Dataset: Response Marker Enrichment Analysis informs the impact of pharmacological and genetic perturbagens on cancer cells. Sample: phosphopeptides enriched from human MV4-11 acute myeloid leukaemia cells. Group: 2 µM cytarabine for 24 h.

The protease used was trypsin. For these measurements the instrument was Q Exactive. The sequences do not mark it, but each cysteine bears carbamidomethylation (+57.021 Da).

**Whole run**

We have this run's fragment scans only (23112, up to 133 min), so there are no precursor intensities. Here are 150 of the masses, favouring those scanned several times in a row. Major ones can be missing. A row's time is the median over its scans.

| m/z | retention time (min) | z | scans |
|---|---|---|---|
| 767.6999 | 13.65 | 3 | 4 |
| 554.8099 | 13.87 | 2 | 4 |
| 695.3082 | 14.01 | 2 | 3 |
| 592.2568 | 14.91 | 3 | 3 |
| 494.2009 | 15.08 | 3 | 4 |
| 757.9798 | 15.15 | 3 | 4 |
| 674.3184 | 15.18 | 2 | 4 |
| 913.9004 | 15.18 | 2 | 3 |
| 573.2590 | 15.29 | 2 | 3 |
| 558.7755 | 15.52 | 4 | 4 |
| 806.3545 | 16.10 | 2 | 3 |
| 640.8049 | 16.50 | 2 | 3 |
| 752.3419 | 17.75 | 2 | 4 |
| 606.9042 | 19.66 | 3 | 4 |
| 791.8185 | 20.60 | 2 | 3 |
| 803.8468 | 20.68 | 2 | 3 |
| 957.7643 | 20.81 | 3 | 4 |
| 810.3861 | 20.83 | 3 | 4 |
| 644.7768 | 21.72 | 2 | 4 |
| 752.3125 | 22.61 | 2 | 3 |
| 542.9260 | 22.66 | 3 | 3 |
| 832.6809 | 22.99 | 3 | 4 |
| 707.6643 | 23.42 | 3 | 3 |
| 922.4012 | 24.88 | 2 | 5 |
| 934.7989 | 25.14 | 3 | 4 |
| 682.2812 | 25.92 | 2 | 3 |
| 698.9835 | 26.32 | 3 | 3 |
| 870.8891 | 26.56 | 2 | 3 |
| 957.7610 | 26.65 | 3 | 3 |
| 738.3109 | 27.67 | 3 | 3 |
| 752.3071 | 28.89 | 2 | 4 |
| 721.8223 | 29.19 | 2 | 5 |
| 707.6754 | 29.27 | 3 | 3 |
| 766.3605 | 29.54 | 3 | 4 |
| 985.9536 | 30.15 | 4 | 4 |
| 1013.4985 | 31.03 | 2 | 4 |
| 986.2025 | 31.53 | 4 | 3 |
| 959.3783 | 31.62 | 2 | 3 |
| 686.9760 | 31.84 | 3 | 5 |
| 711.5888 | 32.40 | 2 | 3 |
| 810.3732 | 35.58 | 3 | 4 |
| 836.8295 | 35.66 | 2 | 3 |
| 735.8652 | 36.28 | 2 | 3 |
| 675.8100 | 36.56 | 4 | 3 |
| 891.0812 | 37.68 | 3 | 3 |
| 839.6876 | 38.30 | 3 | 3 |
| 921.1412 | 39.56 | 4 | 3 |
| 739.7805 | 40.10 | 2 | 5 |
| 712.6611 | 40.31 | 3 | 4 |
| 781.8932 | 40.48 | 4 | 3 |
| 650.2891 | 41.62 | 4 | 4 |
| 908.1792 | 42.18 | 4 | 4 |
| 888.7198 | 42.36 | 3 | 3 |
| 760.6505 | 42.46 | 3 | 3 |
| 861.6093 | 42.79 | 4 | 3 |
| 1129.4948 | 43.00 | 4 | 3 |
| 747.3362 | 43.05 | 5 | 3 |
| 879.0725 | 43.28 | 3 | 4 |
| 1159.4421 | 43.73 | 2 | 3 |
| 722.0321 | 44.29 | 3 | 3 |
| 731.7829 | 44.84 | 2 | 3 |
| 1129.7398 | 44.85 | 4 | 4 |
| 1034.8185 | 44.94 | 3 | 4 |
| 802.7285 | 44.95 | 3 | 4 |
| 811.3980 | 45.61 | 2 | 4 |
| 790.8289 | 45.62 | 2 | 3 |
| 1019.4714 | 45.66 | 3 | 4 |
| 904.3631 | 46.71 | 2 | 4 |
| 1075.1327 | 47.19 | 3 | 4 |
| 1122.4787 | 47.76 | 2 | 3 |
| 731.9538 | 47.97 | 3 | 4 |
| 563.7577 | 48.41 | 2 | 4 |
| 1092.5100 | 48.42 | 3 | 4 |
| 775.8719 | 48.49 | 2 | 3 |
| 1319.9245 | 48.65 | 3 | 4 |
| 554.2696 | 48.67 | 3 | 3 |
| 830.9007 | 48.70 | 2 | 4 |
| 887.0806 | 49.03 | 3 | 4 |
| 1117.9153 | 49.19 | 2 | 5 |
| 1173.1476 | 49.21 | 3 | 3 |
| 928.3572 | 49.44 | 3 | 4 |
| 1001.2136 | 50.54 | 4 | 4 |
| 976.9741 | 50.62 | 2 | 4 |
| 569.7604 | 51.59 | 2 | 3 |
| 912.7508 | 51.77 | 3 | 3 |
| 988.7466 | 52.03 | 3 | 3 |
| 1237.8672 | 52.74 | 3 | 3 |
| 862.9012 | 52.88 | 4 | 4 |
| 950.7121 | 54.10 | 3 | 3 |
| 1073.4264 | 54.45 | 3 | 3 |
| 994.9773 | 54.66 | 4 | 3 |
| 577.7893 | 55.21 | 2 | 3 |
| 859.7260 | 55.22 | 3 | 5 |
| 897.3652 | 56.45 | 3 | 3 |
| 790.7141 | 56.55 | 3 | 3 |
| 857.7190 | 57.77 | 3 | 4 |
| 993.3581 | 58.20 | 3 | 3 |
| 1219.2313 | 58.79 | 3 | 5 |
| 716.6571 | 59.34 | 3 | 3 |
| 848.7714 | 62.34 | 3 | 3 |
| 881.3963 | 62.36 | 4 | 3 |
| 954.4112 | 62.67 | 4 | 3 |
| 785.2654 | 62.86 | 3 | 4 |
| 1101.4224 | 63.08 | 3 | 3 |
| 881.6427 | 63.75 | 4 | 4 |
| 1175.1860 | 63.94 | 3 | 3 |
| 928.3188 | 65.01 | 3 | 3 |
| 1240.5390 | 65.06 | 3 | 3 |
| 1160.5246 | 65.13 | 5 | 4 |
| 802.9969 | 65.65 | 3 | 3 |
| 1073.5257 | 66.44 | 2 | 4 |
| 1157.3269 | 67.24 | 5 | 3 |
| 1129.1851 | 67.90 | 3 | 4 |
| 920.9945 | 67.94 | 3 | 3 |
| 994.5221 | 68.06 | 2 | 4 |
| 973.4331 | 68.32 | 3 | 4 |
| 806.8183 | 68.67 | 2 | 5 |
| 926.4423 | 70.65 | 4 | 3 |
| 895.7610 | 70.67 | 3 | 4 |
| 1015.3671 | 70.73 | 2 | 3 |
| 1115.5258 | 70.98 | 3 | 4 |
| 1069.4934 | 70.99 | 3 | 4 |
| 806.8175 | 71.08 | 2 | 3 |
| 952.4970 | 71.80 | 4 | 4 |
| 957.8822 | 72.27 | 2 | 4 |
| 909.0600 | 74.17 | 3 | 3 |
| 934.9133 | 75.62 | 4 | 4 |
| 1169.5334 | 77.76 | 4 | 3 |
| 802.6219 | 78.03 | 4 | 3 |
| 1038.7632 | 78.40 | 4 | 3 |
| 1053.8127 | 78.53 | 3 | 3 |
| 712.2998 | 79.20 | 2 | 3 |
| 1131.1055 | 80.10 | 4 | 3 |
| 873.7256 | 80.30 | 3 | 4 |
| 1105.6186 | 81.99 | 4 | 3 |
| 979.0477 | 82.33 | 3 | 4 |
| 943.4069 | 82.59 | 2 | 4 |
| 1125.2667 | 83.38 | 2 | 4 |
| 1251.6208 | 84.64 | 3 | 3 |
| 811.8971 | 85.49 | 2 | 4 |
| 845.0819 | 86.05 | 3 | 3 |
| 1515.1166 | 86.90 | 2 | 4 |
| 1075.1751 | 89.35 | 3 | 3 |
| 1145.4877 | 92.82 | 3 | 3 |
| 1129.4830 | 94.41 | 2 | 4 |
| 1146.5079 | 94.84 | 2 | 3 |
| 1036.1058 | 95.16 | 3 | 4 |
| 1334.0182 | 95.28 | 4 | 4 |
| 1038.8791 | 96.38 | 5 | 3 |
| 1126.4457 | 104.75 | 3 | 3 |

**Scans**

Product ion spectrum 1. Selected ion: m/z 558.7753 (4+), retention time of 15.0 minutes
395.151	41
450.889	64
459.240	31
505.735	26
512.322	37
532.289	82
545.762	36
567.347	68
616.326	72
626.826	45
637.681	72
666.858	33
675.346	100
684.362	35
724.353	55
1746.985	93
Peaks accounted for: y5-H3PO4 512.322, y9(2+) 532.289, y11-H3PO4(2+) 567.347, y11(2+) 616.326, y12(2+) 666.858
Best candidate: [+42.0106]-SETAPAETATPAPVEKS[+79.9663]PAKK - 0.60
Protein: Histone H1.5 (H1-5, P16401), if the peptide is right

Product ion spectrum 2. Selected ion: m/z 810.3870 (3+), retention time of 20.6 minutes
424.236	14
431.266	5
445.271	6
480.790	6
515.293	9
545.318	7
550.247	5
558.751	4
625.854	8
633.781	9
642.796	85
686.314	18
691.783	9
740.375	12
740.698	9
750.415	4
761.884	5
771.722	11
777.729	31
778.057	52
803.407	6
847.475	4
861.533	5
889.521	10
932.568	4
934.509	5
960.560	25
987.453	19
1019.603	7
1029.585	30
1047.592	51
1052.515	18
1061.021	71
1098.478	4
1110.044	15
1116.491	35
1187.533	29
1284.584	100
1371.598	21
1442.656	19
Peaks accounted for: y3 431.266, b8(2+) 445.271, b9(2+) 480.790, b10-H2O(2+) 515.293, y4 545.318, y9-H3PO4(2+) 558.751, y11-H3PO4(2+) 642.796, y12-H3PO4(2+) 686.314, y11(2+) 691.783, prec-H3PO4(3+) 777.729, prec-H3PO4(3+) 13C 778.057, y6 803.407, a8 861.533, b8 889.521, a9 932.568, b9 960.560, y8-H3PO4 987.453, a10 1019.603, b10-H2O 1029.585, b10 1047.592, y19-H3PO4(2+) 1061.021, y9-H3PO4 1116.491, y10-H3PO4 1187.533, y11-H3PO4 1284.584, y12-H3PO4 1371.598, y13-H3PO4 1442.656
Best candidate: LPPRQPTVASPAES[+79.9663]DEENRQK - 0.99
Protein: DNA-binding protein SATB1 (SATB1, Q01826)

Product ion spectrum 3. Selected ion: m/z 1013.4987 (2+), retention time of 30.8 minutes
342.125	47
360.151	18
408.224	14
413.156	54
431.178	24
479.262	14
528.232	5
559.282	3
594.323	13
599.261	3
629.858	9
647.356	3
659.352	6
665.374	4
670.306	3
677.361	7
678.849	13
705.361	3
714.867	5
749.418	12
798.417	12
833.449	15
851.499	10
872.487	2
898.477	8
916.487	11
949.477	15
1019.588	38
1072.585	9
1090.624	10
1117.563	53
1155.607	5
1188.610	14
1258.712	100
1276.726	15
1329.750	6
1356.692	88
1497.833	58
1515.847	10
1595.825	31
Peaks accounted for: b3-H2O 342.125, PAAPA internal 408.224, b4 431.178, PAAPAA internal 479.262, b5 528.232, y10(2+) 559.282, PAPAEK internal 594.323, b6 599.261, y13-H3PO4(2+) 629.858, y14-H3PO4(2+) 665.374, b7 670.306, y13(2+) 678.849, y14-H2O(2+) 705.361, y16-H3PO4(2+) 749.418, y16(2+) 798.417, y8-H3PO4 851.499, y8 949.477, y10-H3PO4 1019.588, y11-H3PO4 1090.624, y10 1117.563, y11 1188.610, y13-H3PO4 1258.712, y14-H3PO4 1329.750, y13 1356.692, y16-H3PO4 1497.833, y16 1595.825
Best candidate: [+42.0106]-SETAPAAPAAPAPAEKT[+79.9663]PVK - 0.90
Protein: Histone H1.4 (H1-4, P10412)

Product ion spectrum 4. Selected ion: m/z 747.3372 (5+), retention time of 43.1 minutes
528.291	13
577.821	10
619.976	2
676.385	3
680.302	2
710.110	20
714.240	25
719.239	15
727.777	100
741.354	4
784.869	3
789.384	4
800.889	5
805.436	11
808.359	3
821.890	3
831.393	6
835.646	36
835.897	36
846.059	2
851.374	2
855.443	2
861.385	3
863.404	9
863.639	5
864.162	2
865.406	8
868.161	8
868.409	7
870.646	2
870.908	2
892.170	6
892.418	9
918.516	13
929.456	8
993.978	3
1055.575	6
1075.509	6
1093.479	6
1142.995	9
Peaks accounted for: y9(2+) 528.291, y10(2+) 577.821, y16(3+) 619.976, y6 676.385, y14(2+) 800.889, y7 805.436, y15(2+) 865.406, y8 918.516, y16(2+) 929.456, y17(2+) 993.978, y9 1055.575, y18(2+) 1075.509
Best candidate: S[+79.9663]PEGEQEDRPGLHAYEKEDSDEVHLEELSLSK - 0.90
Protein: Lymphocyte-specific protein 1 (LSP1, P33241)

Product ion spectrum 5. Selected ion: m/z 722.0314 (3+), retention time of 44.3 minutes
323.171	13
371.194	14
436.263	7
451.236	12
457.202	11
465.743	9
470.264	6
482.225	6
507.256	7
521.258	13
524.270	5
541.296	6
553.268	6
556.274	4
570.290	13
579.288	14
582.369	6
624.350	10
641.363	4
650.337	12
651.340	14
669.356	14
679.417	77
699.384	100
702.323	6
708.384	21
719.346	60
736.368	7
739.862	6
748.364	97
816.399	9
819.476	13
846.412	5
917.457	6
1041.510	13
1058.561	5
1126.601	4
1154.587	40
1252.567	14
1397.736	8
Peaks accounted for: PPQ internal 323.171, QEL internal 371.194, b4 457.202, QELV internal 470.264, b5-NH3 553.268, b5 570.290, PPQQQ internal 579.288, y5 582.369, a6 641.363, b6-H2O 651.340, b6 669.356, y6 679.417, y13-H3PO4(2+) 699.384, y13-NH3(2+) 739.862, y13(2+) 748.364, y8-H3PO4 819.476, y7 846.412, y8 917.457, y13-H3PO4 1397.736
Best candidate: AQQELVPPQQQAS[+79.9663]PPQLPK - 0.90
Protein: Protein transport protein Sec16A (SEC16A, O15027)

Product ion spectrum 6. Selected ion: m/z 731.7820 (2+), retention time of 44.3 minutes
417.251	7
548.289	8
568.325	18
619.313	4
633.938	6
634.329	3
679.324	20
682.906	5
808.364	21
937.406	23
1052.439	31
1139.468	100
Peaks accounted for: y3 417.251, y4 548.289, y5 679.324, y6 808.364, y7 937.406, y8 1052.439, y9 1139.468
Best candidate: GS[+79.9663]VSDEEMMELR - 0.98
Protein: Plastin-2 (LCP1, P13796)

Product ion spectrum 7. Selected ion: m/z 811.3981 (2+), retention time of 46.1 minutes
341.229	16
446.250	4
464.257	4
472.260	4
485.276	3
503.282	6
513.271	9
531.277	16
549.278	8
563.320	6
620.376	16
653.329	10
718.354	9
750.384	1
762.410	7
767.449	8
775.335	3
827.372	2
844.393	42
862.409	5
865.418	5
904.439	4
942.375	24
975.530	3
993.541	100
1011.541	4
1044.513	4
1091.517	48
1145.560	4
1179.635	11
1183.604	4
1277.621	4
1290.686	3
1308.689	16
Peaks accounted for: a5 503.282, b5-H2O 513.271, b5 531.277, b10-NH3(2+) 549.278, y6-H3PO4 620.376, y6 718.354, prec-H3PO4(2+) 762.410, y7-H3PO4 767.449, y7 865.418, b8 904.439, y9-H3PO4 993.541, y9 1091.517, y11-H3PO4 1179.635, b11-H3PO4 1183.604, y11 1277.621, y12-H3PO4 1308.689
Best candidate: SKESVPEFPLS[+79.9663]PPK - 0.90
Protein: Stathmin (STMN1, P16949)

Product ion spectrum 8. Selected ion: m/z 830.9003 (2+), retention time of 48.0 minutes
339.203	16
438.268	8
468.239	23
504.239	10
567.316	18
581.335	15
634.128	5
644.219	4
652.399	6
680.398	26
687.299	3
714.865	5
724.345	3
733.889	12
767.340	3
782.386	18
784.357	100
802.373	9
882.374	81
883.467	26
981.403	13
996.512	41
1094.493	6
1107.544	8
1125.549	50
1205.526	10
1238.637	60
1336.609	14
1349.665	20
Peaks accounted for: PQL internal 339.203, b4 438.268, y4 504.239, b5 567.316, a6 652.399, b6 680.398, y6-H3PO4 687.299, y7-H3PO4 784.357, y8 981.403, y9-H3PO4 996.512, y9 1094.493, y10-H3PO4 1125.549, y10-H2O 1205.526, y11-H3PO4 1238.637, y11 1336.609
Best candidate: VPQLEIVPNS[+79.9663]AEER - 0.99
Protein: Alpha-S1-casein (CSN1S1, P02662, Bos taurus), a common contaminant

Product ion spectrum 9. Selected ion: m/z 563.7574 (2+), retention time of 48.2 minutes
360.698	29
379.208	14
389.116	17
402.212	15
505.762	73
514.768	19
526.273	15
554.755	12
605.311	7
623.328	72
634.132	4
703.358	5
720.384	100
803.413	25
Peaks accounted for: y6(2+) 360.698, y3 379.208, b3-H2O 389.116, y7-H3PO4(2+) 402.212, prec-H3PO4(2+) 514.768, y4 526.273, prec-H2O(2+) 554.755, y5 623.328, y6-NH3 703.358, y6 720.384, y7-H3PO4 803.413
Best candidate: QPT[+79.9663]PPFFGR - 0.99
Protein: RNA-binding protein 14 (RBM14, Q96PK6)

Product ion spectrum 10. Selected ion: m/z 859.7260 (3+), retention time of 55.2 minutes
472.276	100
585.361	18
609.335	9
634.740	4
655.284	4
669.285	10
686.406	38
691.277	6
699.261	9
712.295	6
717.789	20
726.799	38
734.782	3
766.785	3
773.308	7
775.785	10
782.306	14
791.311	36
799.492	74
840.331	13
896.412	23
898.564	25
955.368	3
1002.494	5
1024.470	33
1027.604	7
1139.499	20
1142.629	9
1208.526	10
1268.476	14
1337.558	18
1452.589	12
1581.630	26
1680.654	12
Peaks accounted for: b5 472.276, y5 585.361, b6 609.335, b13-H3PO4(2+) 669.285, y6 686.406, b14-H3PO4(2+) 726.799, b14-H2O(2+) 766.785, b14(2+) 775.785, b15-H3PO4(2+) 791.311, y7 799.492, b9 896.412, y8 898.564, b10 1024.470, y9 1027.604, b11 1139.499, y10 1142.629, b12-H3PO4 1208.526, b13-H3PO4 1337.558, b14-H3PO4 1452.589, b15-H3PO4 1581.630
Best candidate: ALSSLHGDDQDS[+79.9663]EDEVLTIPEVK - 0.99
Protein: Cation-independent mannose-6-phosphate receptor (IGF2R, P11717)

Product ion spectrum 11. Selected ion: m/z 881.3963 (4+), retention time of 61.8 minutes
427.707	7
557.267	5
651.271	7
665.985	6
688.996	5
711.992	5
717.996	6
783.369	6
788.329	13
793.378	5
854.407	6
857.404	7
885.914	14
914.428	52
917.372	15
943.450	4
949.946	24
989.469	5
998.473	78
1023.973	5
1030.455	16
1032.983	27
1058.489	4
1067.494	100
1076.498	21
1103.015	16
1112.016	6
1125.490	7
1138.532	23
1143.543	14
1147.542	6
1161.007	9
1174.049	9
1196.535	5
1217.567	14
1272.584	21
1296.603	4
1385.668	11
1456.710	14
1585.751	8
Peaks accounted for: y5 651.271, y19(3+) 665.985, y6 788.329, y13(2+) 793.378, y15(2+) 857.404, y16(2+) 885.914, y17(2+) 914.428, y7 917.372, y18(2+) 949.946, y19-H2O(2+) 989.469, y19(2+) 998.473, y8 1030.455, y20-H3PO4(2+) 1032.983, y21-H3PO4(2+) 1076.498, y22-H3PO4(2+) 1112.016, y21(2+) 1125.490, y9 1143.543, y23-H3PO4(2+) 1147.542, y22(2+) 1161.007, y23(2+) 1196.535, y10 1272.584, y11 1385.668, y12 1456.710, y13 1585.751
Best candidate: STAPSAAASASASAAASS[+79.9663]PAGGGAEALELLEHCGVCR - 0.98
Protein: Transcription intermediary factor 1-beta (TRIM28, Q13263)

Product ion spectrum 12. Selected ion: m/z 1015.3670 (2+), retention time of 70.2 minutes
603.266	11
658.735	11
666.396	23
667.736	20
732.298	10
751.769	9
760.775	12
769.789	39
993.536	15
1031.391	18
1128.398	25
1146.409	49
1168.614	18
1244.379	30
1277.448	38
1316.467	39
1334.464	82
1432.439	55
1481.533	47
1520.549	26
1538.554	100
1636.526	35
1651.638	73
Peaks accounted for: b5 603.266, b12-H3PO4(2+) 667.736, b6 732.298, b14-H3PO4(2+) 769.789, b10-H3PO4 1146.409, b10 1244.379, b11-H3PO4 1277.448, b12-H3PO4 1334.464, b12 1432.439, b13-H3PO4 1481.533, b14-H3PO4 1538.554, b14 1636.526, b15-H3PO4 1651.638
Best candidate: KEESEES[+79.9663]DDDMGFGLFD - 0.90 or KEES[+79.9663]EESDDDMGFGLFD - 0.05
The doubt is over which residue is modified.
Protein: Large ribosomal subunit protein P2 (RPLP2, P05387) (or a close relative)

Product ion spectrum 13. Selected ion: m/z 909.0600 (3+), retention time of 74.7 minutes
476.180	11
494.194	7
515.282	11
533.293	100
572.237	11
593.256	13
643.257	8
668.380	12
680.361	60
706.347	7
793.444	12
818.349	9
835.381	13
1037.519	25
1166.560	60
Peaks accounted for: b4-H2O 476.180, b4 494.194, y5-H2O 515.282, y5 533.293, b5 593.256, y6 680.361, b6 706.347, y7 793.444, b7-NH3 818.349, b7 835.381, y9 1037.519, y10 1166.560
Best candidate: NYSEVIEVDES[+79.9663]DVEEDIFPTTSK - 0.90
Protein: Double-strand break repair protein MRE11 (MRE11, P49959)

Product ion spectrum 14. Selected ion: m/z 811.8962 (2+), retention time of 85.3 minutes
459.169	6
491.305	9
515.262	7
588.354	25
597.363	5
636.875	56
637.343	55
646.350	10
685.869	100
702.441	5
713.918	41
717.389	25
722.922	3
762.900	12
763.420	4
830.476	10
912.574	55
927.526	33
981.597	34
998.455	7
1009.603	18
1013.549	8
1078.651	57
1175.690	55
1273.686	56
Peaks accounted for: y9-H3PO4(2+) 491.305, y11-H3PO4(2+) 588.354, y12-H3PO4(2+) 636.875, y11(2+) 637.343, y12(2+) 685.869, y6 702.441, prec-H3PO4(2+) 762.900, y8 912.574, y9-H3PO4 981.597, y10-H3PO4 1078.651, y11-H3PO4 1175.690, y11 1273.686
Best candidate: AT[+79.9663]PPPS[+79.9663]PLLSELLK - 0.90
Protein: Isoform 2 of Bromodomain-containing protein 8 (BRD8, Q9H0E9-2) (or a close relative)

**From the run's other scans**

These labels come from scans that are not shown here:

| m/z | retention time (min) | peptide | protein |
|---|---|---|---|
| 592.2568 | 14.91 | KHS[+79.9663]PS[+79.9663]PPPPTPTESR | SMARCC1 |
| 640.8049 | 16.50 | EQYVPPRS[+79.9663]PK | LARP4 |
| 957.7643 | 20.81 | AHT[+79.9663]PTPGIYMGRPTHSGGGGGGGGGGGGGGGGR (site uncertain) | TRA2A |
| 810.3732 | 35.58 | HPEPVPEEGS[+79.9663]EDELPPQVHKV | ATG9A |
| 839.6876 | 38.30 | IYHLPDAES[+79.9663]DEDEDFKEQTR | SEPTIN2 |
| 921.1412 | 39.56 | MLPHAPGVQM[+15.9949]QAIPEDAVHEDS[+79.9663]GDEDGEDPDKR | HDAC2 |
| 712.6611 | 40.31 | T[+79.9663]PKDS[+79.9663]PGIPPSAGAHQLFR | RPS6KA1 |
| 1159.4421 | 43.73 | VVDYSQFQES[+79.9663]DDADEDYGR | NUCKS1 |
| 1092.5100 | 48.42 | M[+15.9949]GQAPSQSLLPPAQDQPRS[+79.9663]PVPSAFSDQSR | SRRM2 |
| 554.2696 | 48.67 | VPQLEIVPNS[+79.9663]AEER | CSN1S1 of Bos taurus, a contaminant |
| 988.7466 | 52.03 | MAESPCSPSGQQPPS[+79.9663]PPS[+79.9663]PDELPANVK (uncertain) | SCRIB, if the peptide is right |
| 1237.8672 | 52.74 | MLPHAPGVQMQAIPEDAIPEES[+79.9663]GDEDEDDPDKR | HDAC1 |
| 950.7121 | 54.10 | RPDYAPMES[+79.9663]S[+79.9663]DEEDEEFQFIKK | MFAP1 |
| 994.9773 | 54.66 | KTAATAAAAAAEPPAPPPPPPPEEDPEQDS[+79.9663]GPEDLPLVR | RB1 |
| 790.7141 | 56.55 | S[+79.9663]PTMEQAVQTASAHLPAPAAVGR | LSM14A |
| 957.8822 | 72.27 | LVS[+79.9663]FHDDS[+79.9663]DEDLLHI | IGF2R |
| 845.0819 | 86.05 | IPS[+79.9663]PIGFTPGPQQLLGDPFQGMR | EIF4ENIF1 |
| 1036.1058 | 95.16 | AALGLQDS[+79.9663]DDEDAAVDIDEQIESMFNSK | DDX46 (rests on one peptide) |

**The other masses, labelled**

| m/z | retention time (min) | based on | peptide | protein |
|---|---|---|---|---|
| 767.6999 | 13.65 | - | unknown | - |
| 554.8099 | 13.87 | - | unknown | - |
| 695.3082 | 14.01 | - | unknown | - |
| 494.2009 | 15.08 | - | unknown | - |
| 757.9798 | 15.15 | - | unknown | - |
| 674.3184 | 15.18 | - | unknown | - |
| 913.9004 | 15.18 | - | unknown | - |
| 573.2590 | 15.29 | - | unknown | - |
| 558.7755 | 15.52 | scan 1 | [+42.0106]-SETAPAETATPAPVEKS[+79.9663]PAKK (uncertain) | H1-5, if the peptide is right |
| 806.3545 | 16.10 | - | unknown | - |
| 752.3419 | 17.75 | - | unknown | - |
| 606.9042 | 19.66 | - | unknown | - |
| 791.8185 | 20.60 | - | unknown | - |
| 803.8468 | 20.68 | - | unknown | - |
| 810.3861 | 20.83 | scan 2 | LPPRQPTVASPAES[+79.9663]DEENRQK | SATB1 |
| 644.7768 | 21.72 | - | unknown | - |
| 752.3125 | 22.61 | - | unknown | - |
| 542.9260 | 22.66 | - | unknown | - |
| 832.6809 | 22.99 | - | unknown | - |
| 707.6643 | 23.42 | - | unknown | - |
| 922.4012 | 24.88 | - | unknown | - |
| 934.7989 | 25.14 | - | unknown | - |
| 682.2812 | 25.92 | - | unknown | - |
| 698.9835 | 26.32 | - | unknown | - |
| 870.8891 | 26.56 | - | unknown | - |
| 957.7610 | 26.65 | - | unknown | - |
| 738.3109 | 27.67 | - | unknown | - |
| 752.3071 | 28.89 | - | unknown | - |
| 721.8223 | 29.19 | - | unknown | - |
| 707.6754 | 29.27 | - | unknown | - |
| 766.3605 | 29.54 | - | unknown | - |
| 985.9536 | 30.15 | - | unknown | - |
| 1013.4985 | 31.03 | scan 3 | [+42.0106]-SETAPAAPAAPAPAEKT[+79.9663]PVK | H1-4 |
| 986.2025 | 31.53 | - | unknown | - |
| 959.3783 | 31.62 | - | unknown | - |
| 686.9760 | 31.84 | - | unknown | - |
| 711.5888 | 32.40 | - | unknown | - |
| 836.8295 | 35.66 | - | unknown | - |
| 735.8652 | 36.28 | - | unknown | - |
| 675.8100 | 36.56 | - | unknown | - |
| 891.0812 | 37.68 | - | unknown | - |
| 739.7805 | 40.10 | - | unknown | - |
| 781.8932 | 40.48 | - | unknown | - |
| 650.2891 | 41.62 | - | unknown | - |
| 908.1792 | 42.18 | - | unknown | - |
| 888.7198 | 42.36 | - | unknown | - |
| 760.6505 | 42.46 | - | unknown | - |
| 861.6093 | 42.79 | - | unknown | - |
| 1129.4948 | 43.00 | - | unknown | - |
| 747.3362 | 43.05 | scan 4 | S[+79.9663]PEGEQEDRPGLHAYEKEDSDEVHLEELSLSK | LSP1 |
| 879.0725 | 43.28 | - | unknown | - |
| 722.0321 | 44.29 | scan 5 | AQQELVPPQQQAS[+79.9663]PPQLPK | SEC16A |
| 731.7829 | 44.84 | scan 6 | GS[+79.9663]VSDEEMMELR | LCP1 |
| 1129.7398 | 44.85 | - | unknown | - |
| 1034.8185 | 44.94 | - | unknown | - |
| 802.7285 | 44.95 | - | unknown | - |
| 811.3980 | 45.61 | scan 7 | SKESVPEFPLS[+79.9663]PPK | STMN1 |
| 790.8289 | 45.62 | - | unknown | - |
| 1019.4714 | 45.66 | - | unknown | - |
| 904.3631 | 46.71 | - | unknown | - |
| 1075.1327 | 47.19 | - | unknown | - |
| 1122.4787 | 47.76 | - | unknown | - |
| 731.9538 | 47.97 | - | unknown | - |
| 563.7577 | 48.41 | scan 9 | QPT[+79.9663]PPFFGR | RBM14 |
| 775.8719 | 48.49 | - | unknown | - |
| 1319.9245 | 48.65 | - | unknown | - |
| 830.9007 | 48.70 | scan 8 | VPQLEIVPNS[+79.9663]AEER | CSN1S1 of Bos taurus, a contaminant |
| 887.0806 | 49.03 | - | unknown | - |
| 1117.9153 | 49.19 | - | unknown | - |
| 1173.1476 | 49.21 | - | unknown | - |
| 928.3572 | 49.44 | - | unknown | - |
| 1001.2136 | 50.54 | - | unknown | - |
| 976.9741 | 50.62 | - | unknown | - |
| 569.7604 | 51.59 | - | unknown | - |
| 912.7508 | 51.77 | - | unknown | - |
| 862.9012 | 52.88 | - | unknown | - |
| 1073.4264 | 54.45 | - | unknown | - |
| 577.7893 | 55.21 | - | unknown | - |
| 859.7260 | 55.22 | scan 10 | ALSSLHGDDQDS[+79.9663]EDEVLTIPEVK | IGF2R |
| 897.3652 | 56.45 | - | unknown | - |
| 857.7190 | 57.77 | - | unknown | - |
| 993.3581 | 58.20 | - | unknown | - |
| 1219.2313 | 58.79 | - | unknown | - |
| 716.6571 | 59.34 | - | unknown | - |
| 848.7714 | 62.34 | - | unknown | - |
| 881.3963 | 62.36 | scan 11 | STAPSAAASASASAAASS[+79.9663]PAGGGAEALELLEHCGVCR | TRIM28 |
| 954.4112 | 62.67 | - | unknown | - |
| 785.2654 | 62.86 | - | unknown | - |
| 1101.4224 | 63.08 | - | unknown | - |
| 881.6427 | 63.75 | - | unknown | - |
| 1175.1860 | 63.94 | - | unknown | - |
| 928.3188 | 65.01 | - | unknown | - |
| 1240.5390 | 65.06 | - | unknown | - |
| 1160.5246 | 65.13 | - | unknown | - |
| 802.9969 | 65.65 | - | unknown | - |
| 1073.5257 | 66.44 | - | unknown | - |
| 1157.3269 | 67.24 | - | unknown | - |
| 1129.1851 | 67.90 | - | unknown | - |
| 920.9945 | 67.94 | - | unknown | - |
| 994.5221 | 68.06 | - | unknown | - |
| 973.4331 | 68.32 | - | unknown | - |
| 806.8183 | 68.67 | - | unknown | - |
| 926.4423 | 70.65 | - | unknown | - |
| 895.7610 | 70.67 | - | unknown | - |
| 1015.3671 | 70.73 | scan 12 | KEESEES[+79.9663]DDDMGFGLFD (site uncertain) | RPLP2 (or a close relative) |
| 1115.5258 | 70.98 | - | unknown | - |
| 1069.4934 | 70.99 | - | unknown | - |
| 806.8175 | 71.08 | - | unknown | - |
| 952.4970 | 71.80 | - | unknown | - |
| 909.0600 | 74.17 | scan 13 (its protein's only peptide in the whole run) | NYSEVIEVDES[+79.9663]DVEEDIFPTTSK | MRE11 (rests on one peptide) |
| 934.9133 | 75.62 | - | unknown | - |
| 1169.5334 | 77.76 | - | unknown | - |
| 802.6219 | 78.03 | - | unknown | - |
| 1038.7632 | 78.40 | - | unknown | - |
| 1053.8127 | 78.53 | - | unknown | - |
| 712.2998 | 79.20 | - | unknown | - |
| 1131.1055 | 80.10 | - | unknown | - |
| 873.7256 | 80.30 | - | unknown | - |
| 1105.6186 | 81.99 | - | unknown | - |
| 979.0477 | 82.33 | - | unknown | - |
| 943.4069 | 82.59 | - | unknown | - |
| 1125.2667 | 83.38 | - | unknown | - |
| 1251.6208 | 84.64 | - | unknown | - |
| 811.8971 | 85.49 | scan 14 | AT[+79.9663]PPPS[+79.9663]PLLSELLK | BRD8 (or a close relative) |
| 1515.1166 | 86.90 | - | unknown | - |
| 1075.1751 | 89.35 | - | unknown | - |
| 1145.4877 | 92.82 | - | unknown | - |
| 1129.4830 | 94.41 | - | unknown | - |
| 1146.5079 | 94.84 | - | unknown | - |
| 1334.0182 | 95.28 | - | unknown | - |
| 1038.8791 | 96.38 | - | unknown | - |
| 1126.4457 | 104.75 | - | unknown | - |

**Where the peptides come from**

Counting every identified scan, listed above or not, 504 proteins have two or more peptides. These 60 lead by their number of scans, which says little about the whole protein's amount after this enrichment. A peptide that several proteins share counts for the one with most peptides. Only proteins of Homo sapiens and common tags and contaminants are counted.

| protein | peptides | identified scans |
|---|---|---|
| Nucleophosmin (NPM1, P06748) | 15 | 112 |
| Serine/arginine repetitive matrix protein 2 (SRRM2, Q9UQ35) | 39 | 111 |
| Eukaryotic translation initiation factor 4E-binding protein 1 (EIF4EBP1, Q13541) | 7 | 66 |
| Transcription intermediary factor 1-beta (TRIM28, Q13263) | 10 | 57 |
| Lymphocyte-specific protein 1 (LSP1, P33241) | 7 | 50 |
| Histone H1.5 (H1-5, P16401) | 2 | 31 |
| Bcl-2-associated transcription factor 1 (BCLAF1, Q9NYF8) | 12 | 30 |
| Prostaglandin E synthase 3 (PTGES3, Q15185) | 6 | 30 |
| Histone deacetylase 1 (HDAC1, Q13547) | 4 | 30 |
| Serine/arginine repetitive matrix protein 1 (SRRM1, Q8IYB3) | 13 | 29 |
| Stathmin (STMN1, P16949) | 5 | 29 |
| Protein scribble homolog (SCRIB, Q14160) | 10 | 28 |
| Interferon regulatory factor 2-binding protein 2 (IRF2BP2, Q7Z5L9) | 9 | 25 |
| Protein LSM14 homolog A (LSM14A, Q8ND56) | 7 | 25 |
| CapZ-interacting protein (RCSD1, Q6JBY9) | 9 | 23 |
| Heterogeneous nuclear ribonucleoprotein U (HNRNPU, Q00839) | 8 | 23 |
| DNA replication licensing factor MCM2 (MCM2, P49736) | 7 | 22 |
| DNA topoisomerase 2-beta (TOP2B, Q02880) | 7 | 21 |
| ATP-dependent RNA helicase DDX42 (DDX42, Q86XP3) | 4 | 21 |
| Eukaryotic translation initiation factor 2 subunit 2 (EIF2S2, P20042) | 3 | 21 |
| Histone deacetylase 2 (HDAC2, Q92769) | 2 | 21 |
| Bridging integrator 2 (BIN2, Q9UBW5) | 9 | 20 |
| Retinoblastoma-associated protein (RB1, P06400) | 7 | 20 |
| Poly(rC)-binding protein 1 (PCBP1, Q15365) | 3 | 19 |
| Rho GTPase-activating protein 45 (ARHGAP45, Q92619) | 8 | 18 |
| Large ribosomal subunit protein P2 (RPLP2, P05387) | 5 | 18 |
| ATP-binding cassette sub-family F member 1 (ABCF1, Q8NE71) | 5 | 18 |
| Extended synaptotagmin-2 (ESYT2, A0FGR8) | 4 | 17 |
| Rho guanine nucleotide exchange factor 2 (ARHGEF2, Q92974) | 3 | 17 |
| Nuclear ubiquitous casein and cyclin-dependent kinase substrate 1 (NUCKS1, Q9H1E3) | 5 | 16 |
| Lamina-associated polypeptide 2, isoform alpha (TMPO, P42166) | 3 | 16 |
| WASH complex subunit 2A (WASHC2A, Q641Q2) | 11 | 15 |
| Coiled-coil domain-containing protein 86 (CCDC86, Q9H6F5) | 7 | 15 |
| Chromosome alignment-maintaining phosphoprotein 1 (CHAMP1, Q96JM3) | 6 | 15 |
| Forkhead box protein K1 (FOXK1, P85037) | 5 | 15 |
| Ubiquitin-associated protein 2-like (UBAP2L, Q14157) | 5 | 15 |
| Histone H1.4 (H1-4, P10412) | 3 | 15 |
| Alpha-S1-casein (CSN1S1, P02662, Bos taurus), a common contaminant | 3 | 15 |
| KH domain-containing, RNA-binding, signal transduction-associated protein 1 (KHDRBS1, Q07666) | 2 | 15 |
| Treacle protein (TCOF1, Q13428) | 11 | 14 |
| La-related protein 1 (LARP1, Q6PKG0) | 7 | 14 |
| AT-rich interactive domain-containing protein 1A (ARID1A, O14497) | 5 | 14 |
| Alpha-S2-casein (CSN1S2, P02663, Bos taurus), a common contaminant | 4 | 14 |
| Ras GTPase-activating protein-binding protein 1 (G3BP1, Q13283) | 3 | 14 |
| Reticulon-4 (RTN4, Q9NQC3) | 3 | 14 |
| Ran-binding protein 3 (RANBP3, Q9H6Z4) | 3 | 14 |
| Serine protease 1 (PRSS1, P00760, Bos taurus), a common contaminant | 3 | 14 |
| Mitochondrial import receptor subunit TOM70 (TOMM70, O94826) | 2 | 14 |
| Rho guanine nucleotide exchange factor 18 (ARHGEF18, Q6ZSZ5) | 9 | 13 |
| Neuroblast differentiation-associated protein AHNAK (AHNAK, Q09666) | 8 | 13 |
| Zyxin (ZYX, Q15942) | 7 | 13 |
| Nucleoprotein TPR (TPR, P12270) | 6 | 13 |
| SWI/SNF-related matrix-associated actin-dependent regulator of chromatin subfamily A member 5 (SMARCA5, O60264) | 3 | 13 |
| Rho guanine nucleotide exchange factor 6 (ARHGEF6, Q15052) | 3 | 13 |
| Lysine-specific histone demethylase 1A (KDM1A, O60341) | 2 | 13 |
| Nuclear receptor corepressor 2 (NCOR2, Q9Y618) | 9 | 12 |
| Zinc finger protein 185 (ZNF185, O15231) | 7 | 12 |
| Isoform 2 of Ribonucleoprotein PTB-binding 1 (RAVER1, Q8IY67-2) | 6 | 12 |
| Zinc finger CCCH domain-containing protein 4 (ZC3H4, Q9UPT8) | 5 | 12 |
| RNA-binding protein 12B (RBM12B, Q8IXT5) | 4 | 12 |